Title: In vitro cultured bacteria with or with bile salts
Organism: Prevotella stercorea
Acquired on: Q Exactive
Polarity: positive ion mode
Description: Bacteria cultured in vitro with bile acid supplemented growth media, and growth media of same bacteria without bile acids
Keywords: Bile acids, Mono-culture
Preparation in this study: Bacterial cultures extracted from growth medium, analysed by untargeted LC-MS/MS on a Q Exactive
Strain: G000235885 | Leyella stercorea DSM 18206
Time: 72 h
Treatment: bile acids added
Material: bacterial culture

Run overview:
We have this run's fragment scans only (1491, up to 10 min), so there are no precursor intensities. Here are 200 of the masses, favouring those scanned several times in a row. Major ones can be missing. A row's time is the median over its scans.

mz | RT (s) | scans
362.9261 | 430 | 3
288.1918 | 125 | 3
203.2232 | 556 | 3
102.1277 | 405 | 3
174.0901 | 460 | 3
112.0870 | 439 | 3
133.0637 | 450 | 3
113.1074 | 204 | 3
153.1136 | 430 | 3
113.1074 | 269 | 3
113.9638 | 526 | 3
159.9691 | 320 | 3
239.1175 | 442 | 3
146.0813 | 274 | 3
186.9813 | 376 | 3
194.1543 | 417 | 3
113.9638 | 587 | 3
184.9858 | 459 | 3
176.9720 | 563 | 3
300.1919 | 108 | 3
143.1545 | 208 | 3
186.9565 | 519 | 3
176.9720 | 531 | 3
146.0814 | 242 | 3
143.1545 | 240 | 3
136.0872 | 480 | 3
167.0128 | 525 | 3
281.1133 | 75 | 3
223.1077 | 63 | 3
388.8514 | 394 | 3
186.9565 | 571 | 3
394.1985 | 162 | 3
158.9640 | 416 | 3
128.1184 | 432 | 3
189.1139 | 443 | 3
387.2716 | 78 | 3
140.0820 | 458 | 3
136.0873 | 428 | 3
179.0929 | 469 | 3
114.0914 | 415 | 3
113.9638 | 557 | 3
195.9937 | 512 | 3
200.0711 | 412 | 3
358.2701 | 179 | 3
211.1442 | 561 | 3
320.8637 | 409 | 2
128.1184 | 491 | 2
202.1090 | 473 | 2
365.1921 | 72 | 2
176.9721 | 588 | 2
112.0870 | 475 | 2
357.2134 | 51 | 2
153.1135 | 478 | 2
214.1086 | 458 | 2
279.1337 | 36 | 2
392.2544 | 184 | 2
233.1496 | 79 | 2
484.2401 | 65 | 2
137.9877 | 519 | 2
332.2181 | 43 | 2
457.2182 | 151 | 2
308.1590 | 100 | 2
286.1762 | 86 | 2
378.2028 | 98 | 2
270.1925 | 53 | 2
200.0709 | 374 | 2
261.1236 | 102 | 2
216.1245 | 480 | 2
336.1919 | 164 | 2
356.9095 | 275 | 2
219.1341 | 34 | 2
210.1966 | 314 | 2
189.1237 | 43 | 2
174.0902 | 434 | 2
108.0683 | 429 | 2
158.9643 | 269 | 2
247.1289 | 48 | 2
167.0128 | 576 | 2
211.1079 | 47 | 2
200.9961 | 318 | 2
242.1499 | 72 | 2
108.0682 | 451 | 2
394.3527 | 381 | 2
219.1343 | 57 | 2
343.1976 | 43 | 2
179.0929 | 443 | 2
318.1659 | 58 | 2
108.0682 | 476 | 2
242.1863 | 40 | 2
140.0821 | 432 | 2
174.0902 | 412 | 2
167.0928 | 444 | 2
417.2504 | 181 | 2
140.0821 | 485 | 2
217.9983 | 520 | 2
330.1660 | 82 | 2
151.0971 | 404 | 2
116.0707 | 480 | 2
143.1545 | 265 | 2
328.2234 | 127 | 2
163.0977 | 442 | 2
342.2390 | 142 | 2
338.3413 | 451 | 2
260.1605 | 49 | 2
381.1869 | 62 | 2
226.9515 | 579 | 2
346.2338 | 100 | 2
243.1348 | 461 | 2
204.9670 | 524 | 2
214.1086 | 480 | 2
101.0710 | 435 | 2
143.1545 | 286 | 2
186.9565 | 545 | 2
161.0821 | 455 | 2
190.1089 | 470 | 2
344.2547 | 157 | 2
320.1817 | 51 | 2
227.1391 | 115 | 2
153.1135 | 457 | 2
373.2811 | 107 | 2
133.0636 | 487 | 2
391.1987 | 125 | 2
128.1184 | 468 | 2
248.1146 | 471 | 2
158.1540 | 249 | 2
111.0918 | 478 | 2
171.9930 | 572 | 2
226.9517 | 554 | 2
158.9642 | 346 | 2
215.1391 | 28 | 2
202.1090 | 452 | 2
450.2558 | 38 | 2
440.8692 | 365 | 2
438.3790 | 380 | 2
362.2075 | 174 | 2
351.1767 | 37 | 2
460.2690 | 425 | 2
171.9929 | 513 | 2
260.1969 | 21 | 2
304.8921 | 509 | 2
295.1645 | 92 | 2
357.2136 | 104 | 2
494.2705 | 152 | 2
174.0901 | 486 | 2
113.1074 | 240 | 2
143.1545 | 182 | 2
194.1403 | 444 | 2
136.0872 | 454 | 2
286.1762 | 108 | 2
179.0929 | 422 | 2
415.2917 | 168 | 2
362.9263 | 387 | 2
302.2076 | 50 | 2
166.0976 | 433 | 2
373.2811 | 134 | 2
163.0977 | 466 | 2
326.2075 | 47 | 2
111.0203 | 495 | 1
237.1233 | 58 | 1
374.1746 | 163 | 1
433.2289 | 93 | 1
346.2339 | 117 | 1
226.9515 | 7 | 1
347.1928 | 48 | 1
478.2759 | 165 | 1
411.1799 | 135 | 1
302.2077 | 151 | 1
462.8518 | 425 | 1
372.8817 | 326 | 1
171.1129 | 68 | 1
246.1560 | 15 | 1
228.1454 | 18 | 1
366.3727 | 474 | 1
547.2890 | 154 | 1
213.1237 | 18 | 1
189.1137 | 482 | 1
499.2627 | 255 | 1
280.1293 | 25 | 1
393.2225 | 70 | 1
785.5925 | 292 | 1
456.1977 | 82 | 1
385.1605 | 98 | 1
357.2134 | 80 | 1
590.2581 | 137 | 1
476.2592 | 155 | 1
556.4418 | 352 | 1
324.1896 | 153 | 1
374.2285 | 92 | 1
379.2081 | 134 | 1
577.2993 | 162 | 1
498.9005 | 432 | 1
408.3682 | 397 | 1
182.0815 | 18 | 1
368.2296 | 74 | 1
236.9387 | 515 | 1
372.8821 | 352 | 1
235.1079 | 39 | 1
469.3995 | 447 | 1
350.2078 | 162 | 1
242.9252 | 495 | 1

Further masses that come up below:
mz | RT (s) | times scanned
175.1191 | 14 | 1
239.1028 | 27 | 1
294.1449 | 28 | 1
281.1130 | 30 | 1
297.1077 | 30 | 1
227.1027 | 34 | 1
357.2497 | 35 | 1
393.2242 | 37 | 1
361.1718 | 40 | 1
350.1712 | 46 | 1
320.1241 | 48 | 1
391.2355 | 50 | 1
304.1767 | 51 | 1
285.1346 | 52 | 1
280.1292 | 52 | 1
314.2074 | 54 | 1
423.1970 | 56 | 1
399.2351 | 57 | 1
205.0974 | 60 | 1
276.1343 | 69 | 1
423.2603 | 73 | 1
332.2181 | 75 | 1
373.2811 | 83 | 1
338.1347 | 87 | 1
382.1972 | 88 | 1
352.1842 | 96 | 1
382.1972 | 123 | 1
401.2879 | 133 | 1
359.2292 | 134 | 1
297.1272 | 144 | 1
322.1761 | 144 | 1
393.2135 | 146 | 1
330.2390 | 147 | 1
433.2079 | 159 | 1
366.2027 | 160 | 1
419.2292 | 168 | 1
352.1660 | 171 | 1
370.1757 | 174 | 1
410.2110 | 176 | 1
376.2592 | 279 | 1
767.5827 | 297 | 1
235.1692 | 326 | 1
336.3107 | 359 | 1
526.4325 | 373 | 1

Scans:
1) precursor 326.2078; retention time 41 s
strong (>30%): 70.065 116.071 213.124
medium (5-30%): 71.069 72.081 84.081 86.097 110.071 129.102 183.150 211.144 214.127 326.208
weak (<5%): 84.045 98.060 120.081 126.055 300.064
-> [M+H]+ of C16H27N3O4; a weak lead is Ile-Pro-Pro, CCC(C)C(N)C(=O)N1CCCC1C(=O)N1CCCC1C(=O)O or something close to it. (p = 0.56).
Assigned peaks: 326.208: precursor; 213.124: C10H17N2O3+; 211.144: C11H19N2O2+; 183.150: C10H19N2O+; 129.102: C6H13N2O+; 120.081: C8H10N+; 116.071: C5H10NO2+; 110.071: C5H8N3+; 98.060: C5H8NO+; 86.097: C5H12N+; 84.081: C5H10N+; 84.045: C4H6NO+; 72.081: C4H10N+; 70.065: C4H8N+

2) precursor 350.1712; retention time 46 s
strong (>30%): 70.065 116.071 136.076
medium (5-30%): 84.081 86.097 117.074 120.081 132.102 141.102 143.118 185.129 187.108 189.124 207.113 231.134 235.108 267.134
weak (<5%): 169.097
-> [M+H]+ of C17H23N3O5; a weak lead is Ala-Tyr-Pro, CC(N)C(=O)NC(Cc1ccc(O)cc1)C(=O)N1CCCC1C(=O)O or something close to it. (p = 0.51).
Ranked candidates for C17H23N3O5 [M+H]+: Ala-Tyr-Pro, CC(N)C(=O)NC(Cc1ccc(O)cc1)C(=O)N1CCCC1C(=O)O: 11%; Tyr-Ala-Pro, CC(NC(=O)C(N)Cc1ccc(O)cc1)C(=O)N1CCCC1C(=O)O: 9%; none of these: 80%
Assigned peaks: 267.134: C13H19N2O4+; 235.108: C12H15N2O3+; 231.134: C10H19N2O4+; 207.113: C11H15N2O2+; 189.124: C8H17N2O3+; 187.108: C8H15N2O3+; 185.129: C9H17N2O2+; 169.097: C8H13N2O2+; 143.118: C7H15N2O+; 141.102: C7H13N2O+; 136.076: C8H10NO+; 132.102: C6H14NO2+; 120.081: C8H10N+; 116.071: C5H10NO2+; 86.097: C5H12N+; 84.081: C5H10N+; 70.065: C4H8N+

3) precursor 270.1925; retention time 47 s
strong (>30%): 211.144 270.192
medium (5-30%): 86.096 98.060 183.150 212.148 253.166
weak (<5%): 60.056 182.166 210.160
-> [M+H]+ of C12H23N5O2; a weak lead is cyclo(L-Leu-Arg), CC(C)CC1NC(=O)C(CCCNC(=N)N)NC1=O or something close to it. (p = 0.51).
Ranked candidates for C12H23N5O2 [M+H]+: cyclo(L-Leu-Arg), CC(C)CC1NC(=O)C(CCCNC(=N)N)NC1=O: 36%; CCC(C)C1NC(=O)C(CCCNC(=N)N)NC1=O (in silico): 8%; none of these: 56%
Assigned peaks: 270.192: precursor; 253.166: C12H21N4O2+; 211.144: C11H19N2O2+; 183.150: C10H19N2O+; 98.060: C5H8NO+; 86.096: C5H12N+

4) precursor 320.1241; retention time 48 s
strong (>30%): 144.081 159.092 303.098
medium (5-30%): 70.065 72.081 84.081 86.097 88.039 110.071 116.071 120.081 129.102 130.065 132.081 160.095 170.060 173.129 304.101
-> Likely Tryptophyl-Aspartate, NC(Cc1c[nH]c2ccccc12)C(=O)NC(CC(=O)O)C(=O)O or a close isomer (C15H17N3O5, [M+H]+). (p = 0.72).
Assigned peaks: 303.098: C15H15N2O5+; 170.060: C11H8NO+; 159.092: C10H11N2+; 144.081: C10H10N+; 132.081: C9H10N+; 130.065: C9H8N+; 129.102: C6H13N2O+; 120.081: C8H10N+; 116.071: C5H10NO2+; 110.071: C5H8N3+; 88.039: C3H6NO2+; 86.097: C5H12N+; 84.081: C5H10N+; 72.081: C4H10N+; 70.065: C4H8N+

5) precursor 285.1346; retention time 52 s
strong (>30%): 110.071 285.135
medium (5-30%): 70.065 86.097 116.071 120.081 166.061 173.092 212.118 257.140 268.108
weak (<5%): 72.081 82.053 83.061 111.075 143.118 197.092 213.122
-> [M+H]+ of C15H16N4O2; a weak lead is CYCLO(-HIS-PHE), O=C1NC(Cc2cnc[nH]2)C(=O)NC1Cc1ccccc1 or something close to it. (p = 0.62).
Assigned peaks: 285.135: precursor; 268.108: C15H14N3O2+; 257.140: C14H17N4O+; 212.118: C13H14N3+; 166.061: C7H8N3O2+; 120.081: C8H10N+; 116.071: C5H10NO2+; 110.071: C5H8N3+; 86.097: C5H12N+; 83.061: C4H7N2+; 72.081: C4H10N+; 70.065: C4H8N+

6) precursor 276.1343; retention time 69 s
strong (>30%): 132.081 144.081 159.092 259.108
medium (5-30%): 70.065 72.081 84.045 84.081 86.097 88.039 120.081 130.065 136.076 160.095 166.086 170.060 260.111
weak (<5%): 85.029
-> Likely tryptophylalanine, CC(NC(=O)C(N)Cc1c[nH]c2ccccc12)C(=O)O or a close isomer (C14H17N3O3, [M+H]+). (p = 0.74). Class: Carboxylic acids and derivatives.
Assigned peaks: 259.108: C14H15N2O3+; 170.060: C11H8NO+; 166.086: C9H12NO2+; 159.092: C10H11N2+; 144.081: C10H10N+; 136.076: C8H10NO+; 132.081: C9H10N+; 130.065: C9H8N+; 120.081: C8H10N+; 88.039: C3H6NO2+; 86.097: C5H12N+; 85.029: C4H5O2+; 84.081: C5H10N+; 84.045: C4H6NO+; 72.081: C4H10N+; 70.065: C4H8N+

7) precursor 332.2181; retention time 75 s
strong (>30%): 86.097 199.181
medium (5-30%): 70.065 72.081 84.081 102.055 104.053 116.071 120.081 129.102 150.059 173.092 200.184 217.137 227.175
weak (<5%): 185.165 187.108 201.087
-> [M+H]+ of C15H29N3O5; a weak lead is Leu-Ser-Ile, CCC(C)C(NC(=O)C(CO)NC(=O)C(N)CC(C)C)C(=O)O or something close to it. (p = 0.52).
Assigned peaks: 227.175: C12H23N2O2+; 201.087: C8H13N2O4+; 199.181: C11H23N2O+; 187.108: C8H15N2O3+; 185.165: C10H21N2O+; 173.092: C7H13N2O3+; 129.102: C6H13N2O+; 120.081: C8H10N+; 116.071: C5H10NO2+; 102.055: C4H8NO2+; 86.097: C5H12N+; 84.081: C5H10N+; 72.081: C4H10N+; 70.065: C4H8N+

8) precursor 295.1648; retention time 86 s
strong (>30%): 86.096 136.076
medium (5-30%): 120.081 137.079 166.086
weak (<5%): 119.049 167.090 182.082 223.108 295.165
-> Neutral formula C15H22N2O4 ([M+H]+); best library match H-Tyr-Leu-OH, SMILES CC(C)CC(NC(=O)C(N)Cc1ccc(O)cc1)C(=O)O. Regioisomers cannot be ruled out by MS2.
Assigned peaks: 295.165: precursor; 166.086: C9H12NO2+; 136.076: C8H10NO+; 120.081: C8H10N+; 119.049: C8H7O+; 86.096: C5H12N+

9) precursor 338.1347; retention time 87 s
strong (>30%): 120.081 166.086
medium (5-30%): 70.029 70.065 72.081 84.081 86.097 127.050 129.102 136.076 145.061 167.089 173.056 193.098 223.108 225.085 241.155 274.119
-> Likely Gly-Asp-Phe, NCC(=O)NC(CC(=O)O)C(=O)NC(Cc1ccccc1)C(=O)O or a close isomer (C15H19N3O6, [M+H]+). (p = 0.71).
Assigned peaks: 274.119: C14H16N3O3+; 223.108: C11H15N2O3+; 193.098: C10H13N2O2+; 173.056: C6H9N2O4+; 166.086: C9H12NO2+; 145.061: C5H9N2O3+; 136.076: C8H10NO+; 129.102: C6H13N2O+; 127.050: C5H7N2O2+; 120.081: C8H10N+; 86.097: C5H12N+; 84.081: C5H10N+; 72.081: C4H10N+; 70.065: C4H8N+; 70.029: C3H4NO+

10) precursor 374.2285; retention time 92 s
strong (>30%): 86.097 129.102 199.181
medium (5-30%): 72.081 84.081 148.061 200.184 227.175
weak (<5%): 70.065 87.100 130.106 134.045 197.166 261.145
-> [M+H]+ of C17H31N3O6; a weak lead is Ile-Ile-Glu, CCC(C)C(N)C(=O)NC(C(=O)NC(CCC(=O)O)C(=O)O)C(C)CC or something close to it. (p = 0.51).
Ranked candidates for C17H31N3O6 [M+H]+: Ile-Ile-Glu, CCC(C)C(N)C(=O)NC(C(=O)NC(CCC(=O)O)C(=O)O)C(C)CC: 16%; Leu-Leu-Glu, CC(C)CC(N)C(=O)NC(CC(C)C)C(=O)NC(CCC(=O)O)C(=O)O: 10%; Ile-Leu-Glu, CCC(C)C(N)C(=O)NC(CC(C)C)C(=O)NC(CCC(=O)O)C(=O)O: 7%; Leu-Ile-Glu, CCC(C)C(NC(=O)C(N)CC(C)C)C(=O)NC(CCC(=O)O)C(=O)O: 5%; none of these: 62%
Assigned peaks: 261.145: C11H21N2O5+; 227.175: C12H23N2O2+; 199.181: C11H23N2O+; 148.061: C5H10NO4+; 129.102: C6H13N2O+; 86.097: C5H12N+; 84.081: C5H10N+; 72.081: C4H10N+

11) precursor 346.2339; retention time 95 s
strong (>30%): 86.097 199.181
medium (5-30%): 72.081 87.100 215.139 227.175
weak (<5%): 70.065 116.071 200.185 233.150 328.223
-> [M+H]+ of C16H31N3O5; a weak lead is Leu-Leu-Thr, CC(C)CC(N)C(=O)NC(CC(C)C)C(=O)NC(C(=O)O)C(C)O or something close to it. (p = 0.51).
Assigned peaks: 227.175: C12H23N2O2+; 215.139: C10H19N2O3+; 199.181: C11H23N2O+; 116.071: C5H10NO2+; 86.097: C5H12N+; 72.081: C4H10N+; 70.065: C4H8N+

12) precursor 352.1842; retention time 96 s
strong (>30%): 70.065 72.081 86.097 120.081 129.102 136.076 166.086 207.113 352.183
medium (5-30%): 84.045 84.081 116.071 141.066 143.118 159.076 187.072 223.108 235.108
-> [M+Na]+ of C15H27N3O5; a weak lead is Ile-Thr-Pro, CCC(C)C(N)C(=O)NC(C(=O)N1CCCC1C(=O)O)C(C)O or something close to it. (p = 0.50). Class: Carboxylic acids and derivatives. This ion alone may not settle the call.
Assigned peaks: 352.183: precursor; 235.108: C12H15N2O3+; 223.108: C11H15N2O3+; 207.113: C11H15N2O2+; 187.072: C7H11N2O4+; 166.086: C9H12NO2+; 159.076: C6H11N2O3+; 143.118: C7H15N2O+; 141.066: C6H9N2O2+; 136.076: C8H10NO+; 129.102: C6H13N2O+; 120.081: C8H10N+; 116.071: C5H10NO2+; 86.097: C5H12N+; 84.081: C5H10N+; 84.045: C4H6NO+; 72.081: C4H10N+; 70.065: C4H8N+

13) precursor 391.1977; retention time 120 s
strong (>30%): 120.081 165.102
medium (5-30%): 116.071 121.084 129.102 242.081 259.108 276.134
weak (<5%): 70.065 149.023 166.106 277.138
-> [M+H]+ of C19H26N4O5; a weak lead is Phe-Gln-Pro, NC(=O)CCC(NC(=O)C(N)Cc1ccccc1)C(=O)N1CCCC1C(=O)O or something close to it. (p = 0.68).
Assigned peaks: 276.134: C14H18N3O3+; 259.108: C14H15N2O3+; 242.081: C14H12NO3+; 165.102: C9H13N2O+; 129.102: C6H13N2O+; 120.081: C8H10N+; 116.071: C5H10NO2+

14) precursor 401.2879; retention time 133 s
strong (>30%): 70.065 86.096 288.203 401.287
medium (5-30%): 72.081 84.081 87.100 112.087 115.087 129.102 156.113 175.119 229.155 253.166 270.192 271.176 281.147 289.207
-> [M+H]+ of C18H36N6O4; a weak lead is Ile-Arg-Leu, CCC(C)C(N)C(=O)NC(CCCN=C(N)N)C(=O)NC(CC(C)C)C(=O)O or something close to it. (p = 0.52).
Assigned peaks: 401.287: precursor; 288.203: C12H26N5O3+; 271.176: C12H23N4O3+; 270.192: C12H24N5O2+; 253.166: C12H21N4O2+; 229.155: C11H21N2O3+; 175.119: C6H15N4O2+; 156.113: C7H14N3O+; 129.102: C6H13N2O+; 115.087: C5H11N2O+; 112.087: C5H10N3+; 86.096: C5H12N+; 84.081: C5H10N+; 72.081: C4H10N+; 70.065: C4H8N+

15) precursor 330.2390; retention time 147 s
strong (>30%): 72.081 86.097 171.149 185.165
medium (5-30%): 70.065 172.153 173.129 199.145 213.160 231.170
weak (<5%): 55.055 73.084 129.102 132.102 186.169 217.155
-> [M+H]+ of C16H31N3O4; a weak lead is Val-Val-Ile, CCC(C)C(NC(=O)C(NC(=O)C(N)C(C)C)C(C)C)C(=O)O or something close to it. (p = 0.53). Class: Polypeptides.
Ranked candidates for C16H31N3O4 [M+H]+: Val-Val-Ile, CCC(C)C(NC(=O)C(NC(=O)C(N)C(C)C)C(C)C)C(=O)O: 21%; Val-Ile-Val, CCC(C)C(NC(=O)C(N)C(C)C)C(=O)NC(C(=O)O)C(C)C: 13%; none of these: 66%
Assigned peaks: 231.170: C11H23N2O3+; 213.160: C11H21N2O2+; 199.145: C10H19N2O2+; 185.165: C10H21N2O+; 173.129: C8H17N2O2+; 171.149: C9H19N2O+; 86.097: C5H12N+; 72.081: C4H10N+; 70.065: C4H8N+

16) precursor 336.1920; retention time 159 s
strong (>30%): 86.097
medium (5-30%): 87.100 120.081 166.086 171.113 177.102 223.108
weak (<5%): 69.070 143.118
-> [M+H]+ of C17H25N3O4; a weak lead is Ile-Gly-Phe, CCC(C)C(N)C(=O)NCC(=O)NC(Cc1ccccc1)C(=O)O or something close to it. (p = 0.61).
Assigned peaks: 223.108: C11H15N2O3+; 177.102: C10H13N2O+; 171.113: C8H15N2O2+; 166.086: C9H12NO2+; 143.118: C7H15N2O+; 120.081: C8H10N+; 86.097: C5H12N+; 69.070: C5H9+

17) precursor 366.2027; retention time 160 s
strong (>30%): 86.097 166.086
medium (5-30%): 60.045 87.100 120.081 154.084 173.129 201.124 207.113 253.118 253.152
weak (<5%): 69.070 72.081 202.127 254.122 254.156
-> [M+H]+ of C18H27N3O5; a weak lead is Ile-Ser-Phe, CCC(C)C(N)C(=O)NC(CO)C(=O)NC(Cc1ccccc1)C(=O)O or something close to it. (p = 0.51).
Assigned peaks: 253.118: C12H17N2O4+; 207.113: C11H15N2O2+; 201.124: C9H17N2O3+; 173.129: C8H17N2O2+; 166.086: C9H12NO2+; 120.081: C8H10N+; 86.097: C5H12N+; 69.070: C5H9+; 60.045: C2H6NO+

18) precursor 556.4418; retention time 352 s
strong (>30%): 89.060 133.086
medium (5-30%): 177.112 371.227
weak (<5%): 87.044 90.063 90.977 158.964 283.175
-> Likely Octaethylene glycol monododecyl ether, CCCCCCCCCCCCOCCOCCOCCOCCOCCOCCOCCOCCO or a close isomer (C28H58O9, [M+NH4]+). (p = 0.73). Class: Organooxygen compounds.
Assigned peaks: 371.227: C16H35O9+; 177.112: C8H17O4+; 133.086: C6H13O3+; 89.060: C4H9O2+

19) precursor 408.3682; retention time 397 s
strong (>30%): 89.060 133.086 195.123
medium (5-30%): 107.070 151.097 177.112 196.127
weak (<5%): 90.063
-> [M+NH4]+ of C22H46O5; a weak lead is 2-[2-[2-(2-tetradecoxyethoxy)ethoxy]ethoxy]ethanol, CCCCCCCCCCCCCCOCCOCCOCCOCCO or something close to it. (p = 0.64). Class: Organooxygen compounds.
Assigned peaks: 195.123: C8H19O5+; 151.097: C6H15O4+; 107.070: C4H11O3+

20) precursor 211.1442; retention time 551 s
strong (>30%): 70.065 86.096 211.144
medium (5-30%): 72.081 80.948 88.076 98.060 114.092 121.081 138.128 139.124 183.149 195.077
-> Formula C11H18N2O2, ion [M+H]+. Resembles Cyclo(proline-leucine) (CC(C)CC1NC(=O)C2CCCN2C1=O) but not peak for peak; possibly an isomer.
Assigned peaks: 211.144: precursor; 183.149: C10H19N2O+; 138.128: C9H16N+; 114.092: C6H12NO+; 98.060: C5H8NO+; 86.096: C5H12N+; 70.065: C4H8N+

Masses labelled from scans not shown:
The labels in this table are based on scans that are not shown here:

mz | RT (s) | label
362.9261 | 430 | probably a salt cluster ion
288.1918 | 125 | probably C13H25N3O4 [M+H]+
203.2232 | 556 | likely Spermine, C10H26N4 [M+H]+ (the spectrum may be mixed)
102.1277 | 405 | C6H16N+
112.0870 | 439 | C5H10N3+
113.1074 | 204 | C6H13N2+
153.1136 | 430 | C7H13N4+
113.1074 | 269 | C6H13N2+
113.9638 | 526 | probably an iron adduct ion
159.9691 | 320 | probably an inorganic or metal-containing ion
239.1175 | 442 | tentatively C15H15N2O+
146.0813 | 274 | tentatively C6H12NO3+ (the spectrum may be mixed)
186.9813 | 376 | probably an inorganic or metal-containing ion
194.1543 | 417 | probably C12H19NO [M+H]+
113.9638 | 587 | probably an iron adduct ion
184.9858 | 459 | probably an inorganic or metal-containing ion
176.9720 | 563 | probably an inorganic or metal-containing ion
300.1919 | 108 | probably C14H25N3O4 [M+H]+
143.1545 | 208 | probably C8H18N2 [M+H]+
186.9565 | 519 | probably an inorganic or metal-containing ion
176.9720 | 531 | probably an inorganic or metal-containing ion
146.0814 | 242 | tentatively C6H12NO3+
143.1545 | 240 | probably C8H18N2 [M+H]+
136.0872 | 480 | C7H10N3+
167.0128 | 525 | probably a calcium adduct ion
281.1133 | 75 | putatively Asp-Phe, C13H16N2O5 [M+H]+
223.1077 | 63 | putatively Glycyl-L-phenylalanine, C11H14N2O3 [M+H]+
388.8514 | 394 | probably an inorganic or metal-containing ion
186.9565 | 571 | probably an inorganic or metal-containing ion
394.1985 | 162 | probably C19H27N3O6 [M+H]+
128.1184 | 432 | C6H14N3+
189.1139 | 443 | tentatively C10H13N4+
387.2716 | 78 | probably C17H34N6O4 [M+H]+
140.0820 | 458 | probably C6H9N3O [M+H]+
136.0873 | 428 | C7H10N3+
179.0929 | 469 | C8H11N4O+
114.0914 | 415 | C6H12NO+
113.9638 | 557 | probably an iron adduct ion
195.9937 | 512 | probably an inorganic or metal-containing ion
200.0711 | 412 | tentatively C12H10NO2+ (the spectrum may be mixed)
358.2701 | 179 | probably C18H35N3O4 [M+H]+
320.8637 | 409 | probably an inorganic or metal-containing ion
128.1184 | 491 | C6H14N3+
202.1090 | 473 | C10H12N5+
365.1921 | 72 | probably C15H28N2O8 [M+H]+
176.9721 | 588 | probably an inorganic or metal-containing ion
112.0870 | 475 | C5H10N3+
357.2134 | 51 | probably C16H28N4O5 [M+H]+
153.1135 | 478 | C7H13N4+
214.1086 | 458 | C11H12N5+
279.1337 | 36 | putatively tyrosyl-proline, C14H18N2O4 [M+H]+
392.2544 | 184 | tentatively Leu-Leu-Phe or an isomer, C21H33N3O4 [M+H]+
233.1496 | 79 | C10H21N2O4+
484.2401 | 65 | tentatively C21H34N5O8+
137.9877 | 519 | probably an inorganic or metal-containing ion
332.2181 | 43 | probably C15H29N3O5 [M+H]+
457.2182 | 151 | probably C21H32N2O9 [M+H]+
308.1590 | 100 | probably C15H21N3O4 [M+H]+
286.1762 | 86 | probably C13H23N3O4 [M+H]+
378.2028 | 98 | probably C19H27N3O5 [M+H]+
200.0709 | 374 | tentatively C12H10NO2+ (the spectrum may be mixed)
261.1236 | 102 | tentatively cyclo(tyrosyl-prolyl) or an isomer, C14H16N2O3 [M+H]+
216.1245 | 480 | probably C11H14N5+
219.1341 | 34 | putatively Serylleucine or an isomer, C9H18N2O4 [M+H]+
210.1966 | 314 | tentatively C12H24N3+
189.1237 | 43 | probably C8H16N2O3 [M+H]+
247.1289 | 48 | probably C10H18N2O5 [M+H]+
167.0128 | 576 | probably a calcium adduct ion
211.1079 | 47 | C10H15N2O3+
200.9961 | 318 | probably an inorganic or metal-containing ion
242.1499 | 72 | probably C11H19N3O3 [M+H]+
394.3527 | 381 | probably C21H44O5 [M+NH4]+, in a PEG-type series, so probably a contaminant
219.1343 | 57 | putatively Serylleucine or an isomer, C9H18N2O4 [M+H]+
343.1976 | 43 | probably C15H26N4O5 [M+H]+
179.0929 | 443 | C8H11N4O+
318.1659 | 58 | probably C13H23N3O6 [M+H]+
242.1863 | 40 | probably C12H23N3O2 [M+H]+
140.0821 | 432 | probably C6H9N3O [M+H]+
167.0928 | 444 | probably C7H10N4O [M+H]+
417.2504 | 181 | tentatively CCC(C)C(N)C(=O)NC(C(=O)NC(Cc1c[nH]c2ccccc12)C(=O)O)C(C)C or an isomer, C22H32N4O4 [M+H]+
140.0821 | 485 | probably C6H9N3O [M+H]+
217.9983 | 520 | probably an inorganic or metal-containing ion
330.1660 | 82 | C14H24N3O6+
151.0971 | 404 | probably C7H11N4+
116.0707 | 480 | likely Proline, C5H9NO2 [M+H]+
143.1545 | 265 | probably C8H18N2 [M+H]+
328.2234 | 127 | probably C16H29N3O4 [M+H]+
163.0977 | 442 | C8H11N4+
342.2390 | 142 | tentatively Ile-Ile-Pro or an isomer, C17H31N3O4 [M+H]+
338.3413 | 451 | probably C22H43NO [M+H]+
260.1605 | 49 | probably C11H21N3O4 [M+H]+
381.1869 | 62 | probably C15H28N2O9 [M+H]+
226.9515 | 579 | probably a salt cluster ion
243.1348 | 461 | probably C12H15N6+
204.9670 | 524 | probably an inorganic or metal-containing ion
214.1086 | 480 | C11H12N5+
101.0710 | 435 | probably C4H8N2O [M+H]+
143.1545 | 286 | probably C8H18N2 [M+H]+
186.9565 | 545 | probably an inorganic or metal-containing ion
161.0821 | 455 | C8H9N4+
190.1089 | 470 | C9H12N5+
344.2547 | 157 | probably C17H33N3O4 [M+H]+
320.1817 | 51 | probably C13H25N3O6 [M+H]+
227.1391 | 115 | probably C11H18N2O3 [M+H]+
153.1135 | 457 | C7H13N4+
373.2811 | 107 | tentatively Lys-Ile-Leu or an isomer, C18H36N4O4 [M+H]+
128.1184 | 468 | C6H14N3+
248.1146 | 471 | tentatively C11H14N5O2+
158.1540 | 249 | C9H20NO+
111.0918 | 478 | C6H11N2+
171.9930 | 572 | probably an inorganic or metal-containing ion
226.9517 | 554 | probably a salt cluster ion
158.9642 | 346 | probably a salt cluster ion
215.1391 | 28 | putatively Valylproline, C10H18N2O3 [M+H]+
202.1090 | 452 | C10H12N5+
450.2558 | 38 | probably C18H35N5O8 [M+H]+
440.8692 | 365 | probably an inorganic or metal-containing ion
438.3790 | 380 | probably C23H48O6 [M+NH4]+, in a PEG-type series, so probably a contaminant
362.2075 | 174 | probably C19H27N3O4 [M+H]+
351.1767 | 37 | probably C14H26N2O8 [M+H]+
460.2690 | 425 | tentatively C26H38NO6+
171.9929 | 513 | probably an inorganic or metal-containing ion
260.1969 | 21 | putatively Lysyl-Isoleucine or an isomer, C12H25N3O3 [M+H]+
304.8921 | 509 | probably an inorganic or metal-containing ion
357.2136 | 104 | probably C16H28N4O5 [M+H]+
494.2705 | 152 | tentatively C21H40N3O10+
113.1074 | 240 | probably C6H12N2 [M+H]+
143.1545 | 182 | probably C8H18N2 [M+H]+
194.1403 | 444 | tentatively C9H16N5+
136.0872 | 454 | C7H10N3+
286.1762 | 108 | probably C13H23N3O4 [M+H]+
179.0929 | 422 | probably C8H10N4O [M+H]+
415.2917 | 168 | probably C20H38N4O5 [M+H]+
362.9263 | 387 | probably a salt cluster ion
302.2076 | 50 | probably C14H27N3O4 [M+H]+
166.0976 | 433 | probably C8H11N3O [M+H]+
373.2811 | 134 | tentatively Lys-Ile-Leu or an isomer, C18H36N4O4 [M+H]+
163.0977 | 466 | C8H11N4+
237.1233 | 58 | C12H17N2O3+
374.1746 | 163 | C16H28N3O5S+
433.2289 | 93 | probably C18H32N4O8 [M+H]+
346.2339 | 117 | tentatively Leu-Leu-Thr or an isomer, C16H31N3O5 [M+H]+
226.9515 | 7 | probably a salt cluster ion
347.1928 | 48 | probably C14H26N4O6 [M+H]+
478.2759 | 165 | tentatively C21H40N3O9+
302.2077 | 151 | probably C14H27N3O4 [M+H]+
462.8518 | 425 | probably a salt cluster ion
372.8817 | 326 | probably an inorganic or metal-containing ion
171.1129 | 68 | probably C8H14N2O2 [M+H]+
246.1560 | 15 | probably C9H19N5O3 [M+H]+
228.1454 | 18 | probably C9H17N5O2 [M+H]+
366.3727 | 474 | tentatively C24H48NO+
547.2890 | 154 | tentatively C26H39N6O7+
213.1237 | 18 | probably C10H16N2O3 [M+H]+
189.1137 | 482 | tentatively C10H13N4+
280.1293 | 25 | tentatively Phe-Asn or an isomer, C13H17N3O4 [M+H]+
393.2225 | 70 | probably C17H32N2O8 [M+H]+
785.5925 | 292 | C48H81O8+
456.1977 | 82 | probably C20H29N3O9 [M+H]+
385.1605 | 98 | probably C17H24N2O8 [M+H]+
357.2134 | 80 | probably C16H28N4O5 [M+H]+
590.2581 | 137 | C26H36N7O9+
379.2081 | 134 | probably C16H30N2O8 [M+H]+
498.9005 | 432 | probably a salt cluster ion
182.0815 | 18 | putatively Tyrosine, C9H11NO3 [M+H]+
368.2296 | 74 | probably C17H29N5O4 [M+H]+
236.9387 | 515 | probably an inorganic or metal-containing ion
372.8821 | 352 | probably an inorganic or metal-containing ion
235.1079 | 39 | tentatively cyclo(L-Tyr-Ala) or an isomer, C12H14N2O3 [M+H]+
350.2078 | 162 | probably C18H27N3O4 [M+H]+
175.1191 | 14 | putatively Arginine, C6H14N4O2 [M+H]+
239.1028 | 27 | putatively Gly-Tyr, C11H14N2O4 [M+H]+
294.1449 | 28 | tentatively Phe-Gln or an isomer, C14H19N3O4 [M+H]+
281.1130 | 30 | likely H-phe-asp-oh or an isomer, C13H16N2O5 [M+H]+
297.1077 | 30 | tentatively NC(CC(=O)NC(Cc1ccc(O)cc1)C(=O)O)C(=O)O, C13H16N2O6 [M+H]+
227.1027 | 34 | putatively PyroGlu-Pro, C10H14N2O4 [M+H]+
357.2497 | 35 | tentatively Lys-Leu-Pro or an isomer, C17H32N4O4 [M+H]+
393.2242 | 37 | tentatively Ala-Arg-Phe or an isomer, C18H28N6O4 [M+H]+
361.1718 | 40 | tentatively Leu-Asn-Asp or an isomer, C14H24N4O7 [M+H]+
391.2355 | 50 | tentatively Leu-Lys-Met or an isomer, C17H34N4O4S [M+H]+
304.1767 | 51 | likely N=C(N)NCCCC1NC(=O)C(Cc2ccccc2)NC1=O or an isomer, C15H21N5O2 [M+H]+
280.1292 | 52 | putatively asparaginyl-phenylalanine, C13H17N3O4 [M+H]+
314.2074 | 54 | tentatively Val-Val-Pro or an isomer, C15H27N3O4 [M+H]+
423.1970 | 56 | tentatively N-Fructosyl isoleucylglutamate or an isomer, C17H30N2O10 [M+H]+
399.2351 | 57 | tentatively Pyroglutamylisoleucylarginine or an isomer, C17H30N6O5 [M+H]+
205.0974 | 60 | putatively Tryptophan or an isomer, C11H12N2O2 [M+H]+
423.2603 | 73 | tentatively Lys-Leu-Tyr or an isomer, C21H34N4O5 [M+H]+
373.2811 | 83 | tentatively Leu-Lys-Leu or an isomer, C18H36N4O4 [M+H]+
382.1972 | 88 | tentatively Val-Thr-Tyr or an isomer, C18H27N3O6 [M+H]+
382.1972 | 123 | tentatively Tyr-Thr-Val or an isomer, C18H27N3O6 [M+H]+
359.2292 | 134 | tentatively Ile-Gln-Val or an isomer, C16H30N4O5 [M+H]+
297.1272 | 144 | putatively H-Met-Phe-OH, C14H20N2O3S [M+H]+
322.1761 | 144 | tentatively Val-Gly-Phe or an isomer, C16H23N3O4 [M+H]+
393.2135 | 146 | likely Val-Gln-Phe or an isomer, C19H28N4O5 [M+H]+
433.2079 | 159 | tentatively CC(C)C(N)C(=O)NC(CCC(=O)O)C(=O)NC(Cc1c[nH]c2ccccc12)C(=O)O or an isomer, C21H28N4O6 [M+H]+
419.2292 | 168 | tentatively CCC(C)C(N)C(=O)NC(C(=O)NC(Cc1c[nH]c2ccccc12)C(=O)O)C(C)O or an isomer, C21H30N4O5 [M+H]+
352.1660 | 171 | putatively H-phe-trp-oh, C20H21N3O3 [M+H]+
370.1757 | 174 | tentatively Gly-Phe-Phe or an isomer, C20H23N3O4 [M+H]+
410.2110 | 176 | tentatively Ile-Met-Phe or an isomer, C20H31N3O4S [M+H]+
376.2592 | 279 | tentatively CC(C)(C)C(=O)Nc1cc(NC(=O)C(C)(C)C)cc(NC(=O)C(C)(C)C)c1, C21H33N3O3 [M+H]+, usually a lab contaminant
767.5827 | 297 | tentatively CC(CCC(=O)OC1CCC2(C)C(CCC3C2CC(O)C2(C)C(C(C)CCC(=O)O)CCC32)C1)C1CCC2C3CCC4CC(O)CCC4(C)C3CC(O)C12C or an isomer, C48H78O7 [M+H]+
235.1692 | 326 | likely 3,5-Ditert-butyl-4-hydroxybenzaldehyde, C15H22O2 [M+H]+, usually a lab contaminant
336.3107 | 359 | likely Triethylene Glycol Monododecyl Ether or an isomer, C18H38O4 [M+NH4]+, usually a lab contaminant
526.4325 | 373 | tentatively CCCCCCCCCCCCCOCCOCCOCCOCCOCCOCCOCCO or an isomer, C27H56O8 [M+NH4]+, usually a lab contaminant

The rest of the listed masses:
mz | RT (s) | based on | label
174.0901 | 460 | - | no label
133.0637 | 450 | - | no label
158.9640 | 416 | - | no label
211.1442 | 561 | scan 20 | tentatively Cyclo(proline-leucine) or an isomer, C11H18N2O2 [M+H]+
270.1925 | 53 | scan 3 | tentatively cyclo(L-Leu-Arg) or an isomer, C12H23N5O2 [M+H]+
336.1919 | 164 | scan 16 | tentatively Ile-Gly-Phe or an isomer, C17H25N3O4 [M+H]+
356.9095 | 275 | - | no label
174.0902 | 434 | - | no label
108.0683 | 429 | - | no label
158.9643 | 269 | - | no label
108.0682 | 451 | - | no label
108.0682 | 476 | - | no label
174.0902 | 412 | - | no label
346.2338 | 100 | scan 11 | tentatively Leu-Leu-Thr or an isomer, C16H31N3O5 [M+H]+
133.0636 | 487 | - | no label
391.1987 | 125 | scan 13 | tentatively Phe-Gln-Pro or an isomer, C19H26N4O5 [M+H]+
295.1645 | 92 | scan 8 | putatively H-Tyr-Leu-OH or an isomer, C15H22N2O4 [M+H]+
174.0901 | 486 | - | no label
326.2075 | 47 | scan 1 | tentatively Ile-Pro-Pro or an isomer, C16H27N3O4 [M+H]+
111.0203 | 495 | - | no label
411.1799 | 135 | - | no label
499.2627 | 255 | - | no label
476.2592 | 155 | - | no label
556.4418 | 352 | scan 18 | likely Octaethylene glycol monododecyl ether or an isomer, C28H58O9 [M+NH4]+, usually a lab contaminant
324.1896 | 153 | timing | probably [M+Na]+ of the molecule that gives 302.2077 (C14H27N3O4)
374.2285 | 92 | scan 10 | tentatively Ile-Ile-Glu or an isomer, C17H31N3O6 [M+H]+
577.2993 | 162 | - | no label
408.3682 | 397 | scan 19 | tentatively 2-[2-[2-(2-tetradecoxyethoxy)ethoxy]ethoxy]ethanol or an isomer, C22H46O5 [M+NH4]+, usually a lab contaminant
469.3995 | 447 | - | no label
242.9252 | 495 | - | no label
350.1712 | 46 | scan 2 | tentatively Ala-Tyr-Pro or an isomer, C17H23N3O5 [M+H]+
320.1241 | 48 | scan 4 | likely Tryptophyl-Aspartate or an isomer, C15H17N3O5 [M+H]+
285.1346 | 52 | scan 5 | tentatively CYCLO(-HIS-PHE) or an isomer, C15H16N4O2 [M+H]+
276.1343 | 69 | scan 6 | likely tryptophylalanine or an isomer, C14H17N3O3 [M+H]+
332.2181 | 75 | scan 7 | tentatively Leu-Ser-Ile or an isomer, C15H29N3O5 [M+H]+
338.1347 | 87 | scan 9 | likely Gly-Asp-Phe or an isomer, C15H19N3O6 [M+H]+
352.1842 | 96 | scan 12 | tentatively Ile-Thr-Pro or an isomer, C15H27N3O5 [M+Na]+
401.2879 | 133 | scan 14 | tentatively Ile-Arg-Leu or an isomer, C18H36N6O4 [M+H]+
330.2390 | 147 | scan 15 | tentatively Val-Val-Ile or an isomer, C16H31N3O4 [M+H]+
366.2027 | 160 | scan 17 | tentatively Ile-Ser-Phe or an isomer, C18H27N3O5 [M+H]+

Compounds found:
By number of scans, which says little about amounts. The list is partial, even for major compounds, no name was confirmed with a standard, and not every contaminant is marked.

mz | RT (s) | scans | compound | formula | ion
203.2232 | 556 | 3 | likely Spermine (the spectrum may be mixed) | C10H26N4 | [M+H]+
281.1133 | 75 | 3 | putatively Asp-Phe | C13H16N2O5 | [M+H]+
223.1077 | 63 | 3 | putatively Glycyl-L-phenylalanine | C11H14N2O3 | [M+H]+
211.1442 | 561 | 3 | tentatively Cyclo(proline-leucine) or an isomer | C11H18N2O2 | [M+H]+
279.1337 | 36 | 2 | putatively tyrosyl-proline | C14H18N2O4 | [M+H]+
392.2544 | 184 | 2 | tentatively Leu-Leu-Phe or an isomer | C21H33N3O4 | [M+H]+
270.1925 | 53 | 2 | tentatively cyclo(L-Leu-Arg) or an isomer | C12H23N5O2 | [M+H]+
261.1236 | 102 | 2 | tentatively cyclo(tyrosyl-prolyl) or an isomer | C14H16N2O3 | [M+H]+
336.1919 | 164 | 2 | tentatively Ile-Gly-Phe or an isomer | C17H25N3O4 | [M+H]+
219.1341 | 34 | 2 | putatively Serylleucine or an isomer | C9H18N2O4 | [M+H]+
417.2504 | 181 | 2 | tentatively CCC(C)C(N)C(=O)NC(C(=O)NC(Cc1c[nH]c2ccccc12)C(=O)O)C(C)C or an isomer | C22H32N4O4 | [M+H]+
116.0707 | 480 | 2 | likely Proline | C5H9NO2 | [M+H]+
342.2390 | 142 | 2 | tentatively Ile-Ile-Pro or an isomer | C17H31N3O4 | [M+H]+
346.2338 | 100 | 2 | tentatively Leu-Leu-Thr or an isomer | C16H31N3O5 | [M+H]+
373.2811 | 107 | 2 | tentatively Lys-Ile-Leu or an isomer | C18H36N4O4 | [M+H]+
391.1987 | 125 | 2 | tentatively Phe-Gln-Pro or an isomer | C19H26N4O5 | [M+H]+
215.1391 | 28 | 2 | putatively Valylproline | C10H18N2O3 | [M+H]+
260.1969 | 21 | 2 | putatively Lysyl-Isoleucine or an isomer | C12H25N3O3 | [M+H]+
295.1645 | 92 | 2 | putatively H-Tyr-Leu-OH or an isomer | C15H22N2O4 | [M+H]+
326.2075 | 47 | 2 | tentatively Ile-Pro-Pro or an isomer | C16H27N3O4 | [M+H]+
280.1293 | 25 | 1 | tentatively Phe-Asn or an isomer | C13H17N3O4 | [M+H]+
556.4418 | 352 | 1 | likely Octaethylene glycol monododecyl ether or an isomer, usually a lab contaminant | C28H58O9 | [M+NH4]+
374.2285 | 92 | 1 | tentatively Ile-Ile-Glu or an isomer | C17H31N3O6 | [M+H]+
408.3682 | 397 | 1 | tentatively 2-[2-[2-(2-tetradecoxyethoxy)ethoxy]ethoxy]ethanol or an isomer, usually a lab contaminant | C22H46O5 | [M+NH4]+
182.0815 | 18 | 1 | putatively Tyrosine | C9H11NO3 | [M+H]+
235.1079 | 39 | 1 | tentatively cyclo(L-Tyr-Ala) or an isomer | C12H14N2O3 | [M+H]+
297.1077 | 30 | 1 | tentatively NC(CC(=O)NC(Cc1ccc(O)cc1)C(=O)O)C(=O)O | C13H16N2O6 | [M+H]+
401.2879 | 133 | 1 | tentatively Ile-Arg-Leu or an isomer | C18H36N6O4 | [M+H]+
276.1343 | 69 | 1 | likely tryptophylalanine or an isomer | C14H17N3O3 | [M+H]+
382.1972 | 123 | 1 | tentatively Tyr-Thr-Val or an isomer | C18H27N3O6 | [M+H]+
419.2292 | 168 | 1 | tentatively CCC(C)C(N)C(=O)NC(C(=O)NC(Cc1c[nH]c2ccccc12)C(=O)O)C(C)O or an isomer | C21H30N4O5 | [M+H]+
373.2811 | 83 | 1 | tentatively Leu-Lys-Leu or an isomer | C18H36N4O4 | [M+H]+
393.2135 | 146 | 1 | likely Val-Gln-Phe or an isomer | C19H28N4O5 | [M+H]+
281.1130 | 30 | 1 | likely H-phe-asp-oh or an isomer | C13H16N2O5 | [M+H]+
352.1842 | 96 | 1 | tentatively Ile-Thr-Pro or an isomer | C15H27N3O5 | [M+Na]+
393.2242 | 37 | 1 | tentatively Ala-Arg-Phe or an isomer | C18H28N6O4 | [M+H]+
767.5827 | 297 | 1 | tentatively CC(CCC(=O)OC1CCC2(C)C(CCC3C2CC(O)C2(C)C(C(C)CCC(=O)O)CCC32)C1)C1CCC2C3CCC4CC(O)CCC4(C)C3CC(O)C12C or an isomer | C48H78O7 | [M+H]+
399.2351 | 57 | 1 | tentatively Pyroglutamylisoleucylarginine or an isomer | C17H30N6O5 | [M+H]+
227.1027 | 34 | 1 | putatively PyroGlu-Pro | C10H14N2O4 | [M+H]+
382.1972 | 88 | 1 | tentatively Val-Thr-Tyr or an isomer | C18H27N3O6 | [M+H]+
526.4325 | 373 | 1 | tentatively CCCCCCCCCCCCCOCCOCCOCCOCCOCCOCCOCCO or an isomer, usually a lab contaminant | C27H56O8 | [M+NH4]+
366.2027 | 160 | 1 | tentatively Ile-Ser-Phe or an isomer | C18H27N3O5 | [M+H]+
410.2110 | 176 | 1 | tentatively Ile-Met-Phe or an isomer | C20H31N3O4S | [M+H]+
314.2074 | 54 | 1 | tentatively Val-Val-Pro or an isomer | C15H27N3O4 | [M+H]+
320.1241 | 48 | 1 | likely Tryptophyl-Aspartate or an isomer | C15H17N3O5 | [M+H]+
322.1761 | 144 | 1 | tentatively Val-Gly-Phe or an isomer | C16H23N3O4 | [M+H]+
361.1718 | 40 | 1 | tentatively Leu-Asn-Asp or an isomer | C14H24N4O7 | [M+H]+
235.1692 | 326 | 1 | likely 3,5-Ditert-butyl-4-hydroxybenzaldehyde, usually a lab contaminant | C15H22O2 | [M+H]+
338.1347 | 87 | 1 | likely Gly-Asp-Phe or an isomer | C15H19N3O6 | [M+H]+
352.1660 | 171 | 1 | putatively H-phe-trp-oh | C20H21N3O3 | [M+H]+
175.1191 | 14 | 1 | putatively Arginine | C6H14N4O2 | [M+H]+
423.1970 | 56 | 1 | tentatively N-Fructosyl isoleucylglutamate or an isomer | C17H30N2O10 | [M+H]+
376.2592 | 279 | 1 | tentatively CC(C)(C)C(=O)Nc1cc(NC(=O)C(C)(C)C)cc(NC(=O)C(C)(C)C)c1, usually a lab contaminant | C21H33N3O3 | [M+H]+
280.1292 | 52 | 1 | putatively asparaginyl-phenylalanine | C13H17N3O4 | [M+H]+
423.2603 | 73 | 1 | tentatively Lys-Leu-Tyr or an isomer | C21H34N4O5 | [M+H]+
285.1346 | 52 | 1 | tentatively CYCLO(-HIS-PHE) or an isomer | C15H16N4O2 | [M+H]+
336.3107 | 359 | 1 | likely Triethylene Glycol Monododecyl Ether or an isomer, usually a lab contaminant | C18H38O4 | [M+NH4]+
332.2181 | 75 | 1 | tentatively Leu-Ser-Ile or an isomer | C15H29N3O5 | [M+H]+
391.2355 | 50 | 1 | tentatively Leu-Lys-Met or an isomer | C17H34N4O4S | [M+H]+
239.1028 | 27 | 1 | putatively Gly-Tyr | C11H14N2O4 | [M+H]+
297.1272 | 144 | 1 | putatively H-Met-Phe-OH | C14H20N2O3S | [M+H]+
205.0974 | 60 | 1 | putatively Tryptophan or an isomer | C11H12N2O2 | [M+H]+
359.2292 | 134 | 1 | tentatively Ile-Gln-Val or an isomer | C16H30N4O5 | [M+H]+
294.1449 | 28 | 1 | tentatively Phe-Gln or an isomer | C14H19N3O4 | [M+H]+
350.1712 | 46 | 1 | tentatively Ala-Tyr-Pro or an isomer | C17H23N3O5 | [M+H]+
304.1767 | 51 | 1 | likely N=C(N)NCCCC1NC(=O)C(Cc2ccccc2)NC1=O or an isomer | C15H21N5O2 | [M+H]+
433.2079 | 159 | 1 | tentatively CC(C)C(N)C(=O)NC(CCC(=O)O)C(=O)NC(Cc1c[nH]c2ccccc12)C(=O)O or an isomer | C21H28N4O6 | [M+H]+
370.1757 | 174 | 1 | tentatively Gly-Phe-Phe or an isomer | C20H23N3O4 | [M+H]+
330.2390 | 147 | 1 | tentatively Val-Val-Ile or an isomer | C16H31N3O4 | [M+H]+
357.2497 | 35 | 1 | tentatively Lys-Leu-Pro or an isomer | C17H32N4O4 | [M+H]+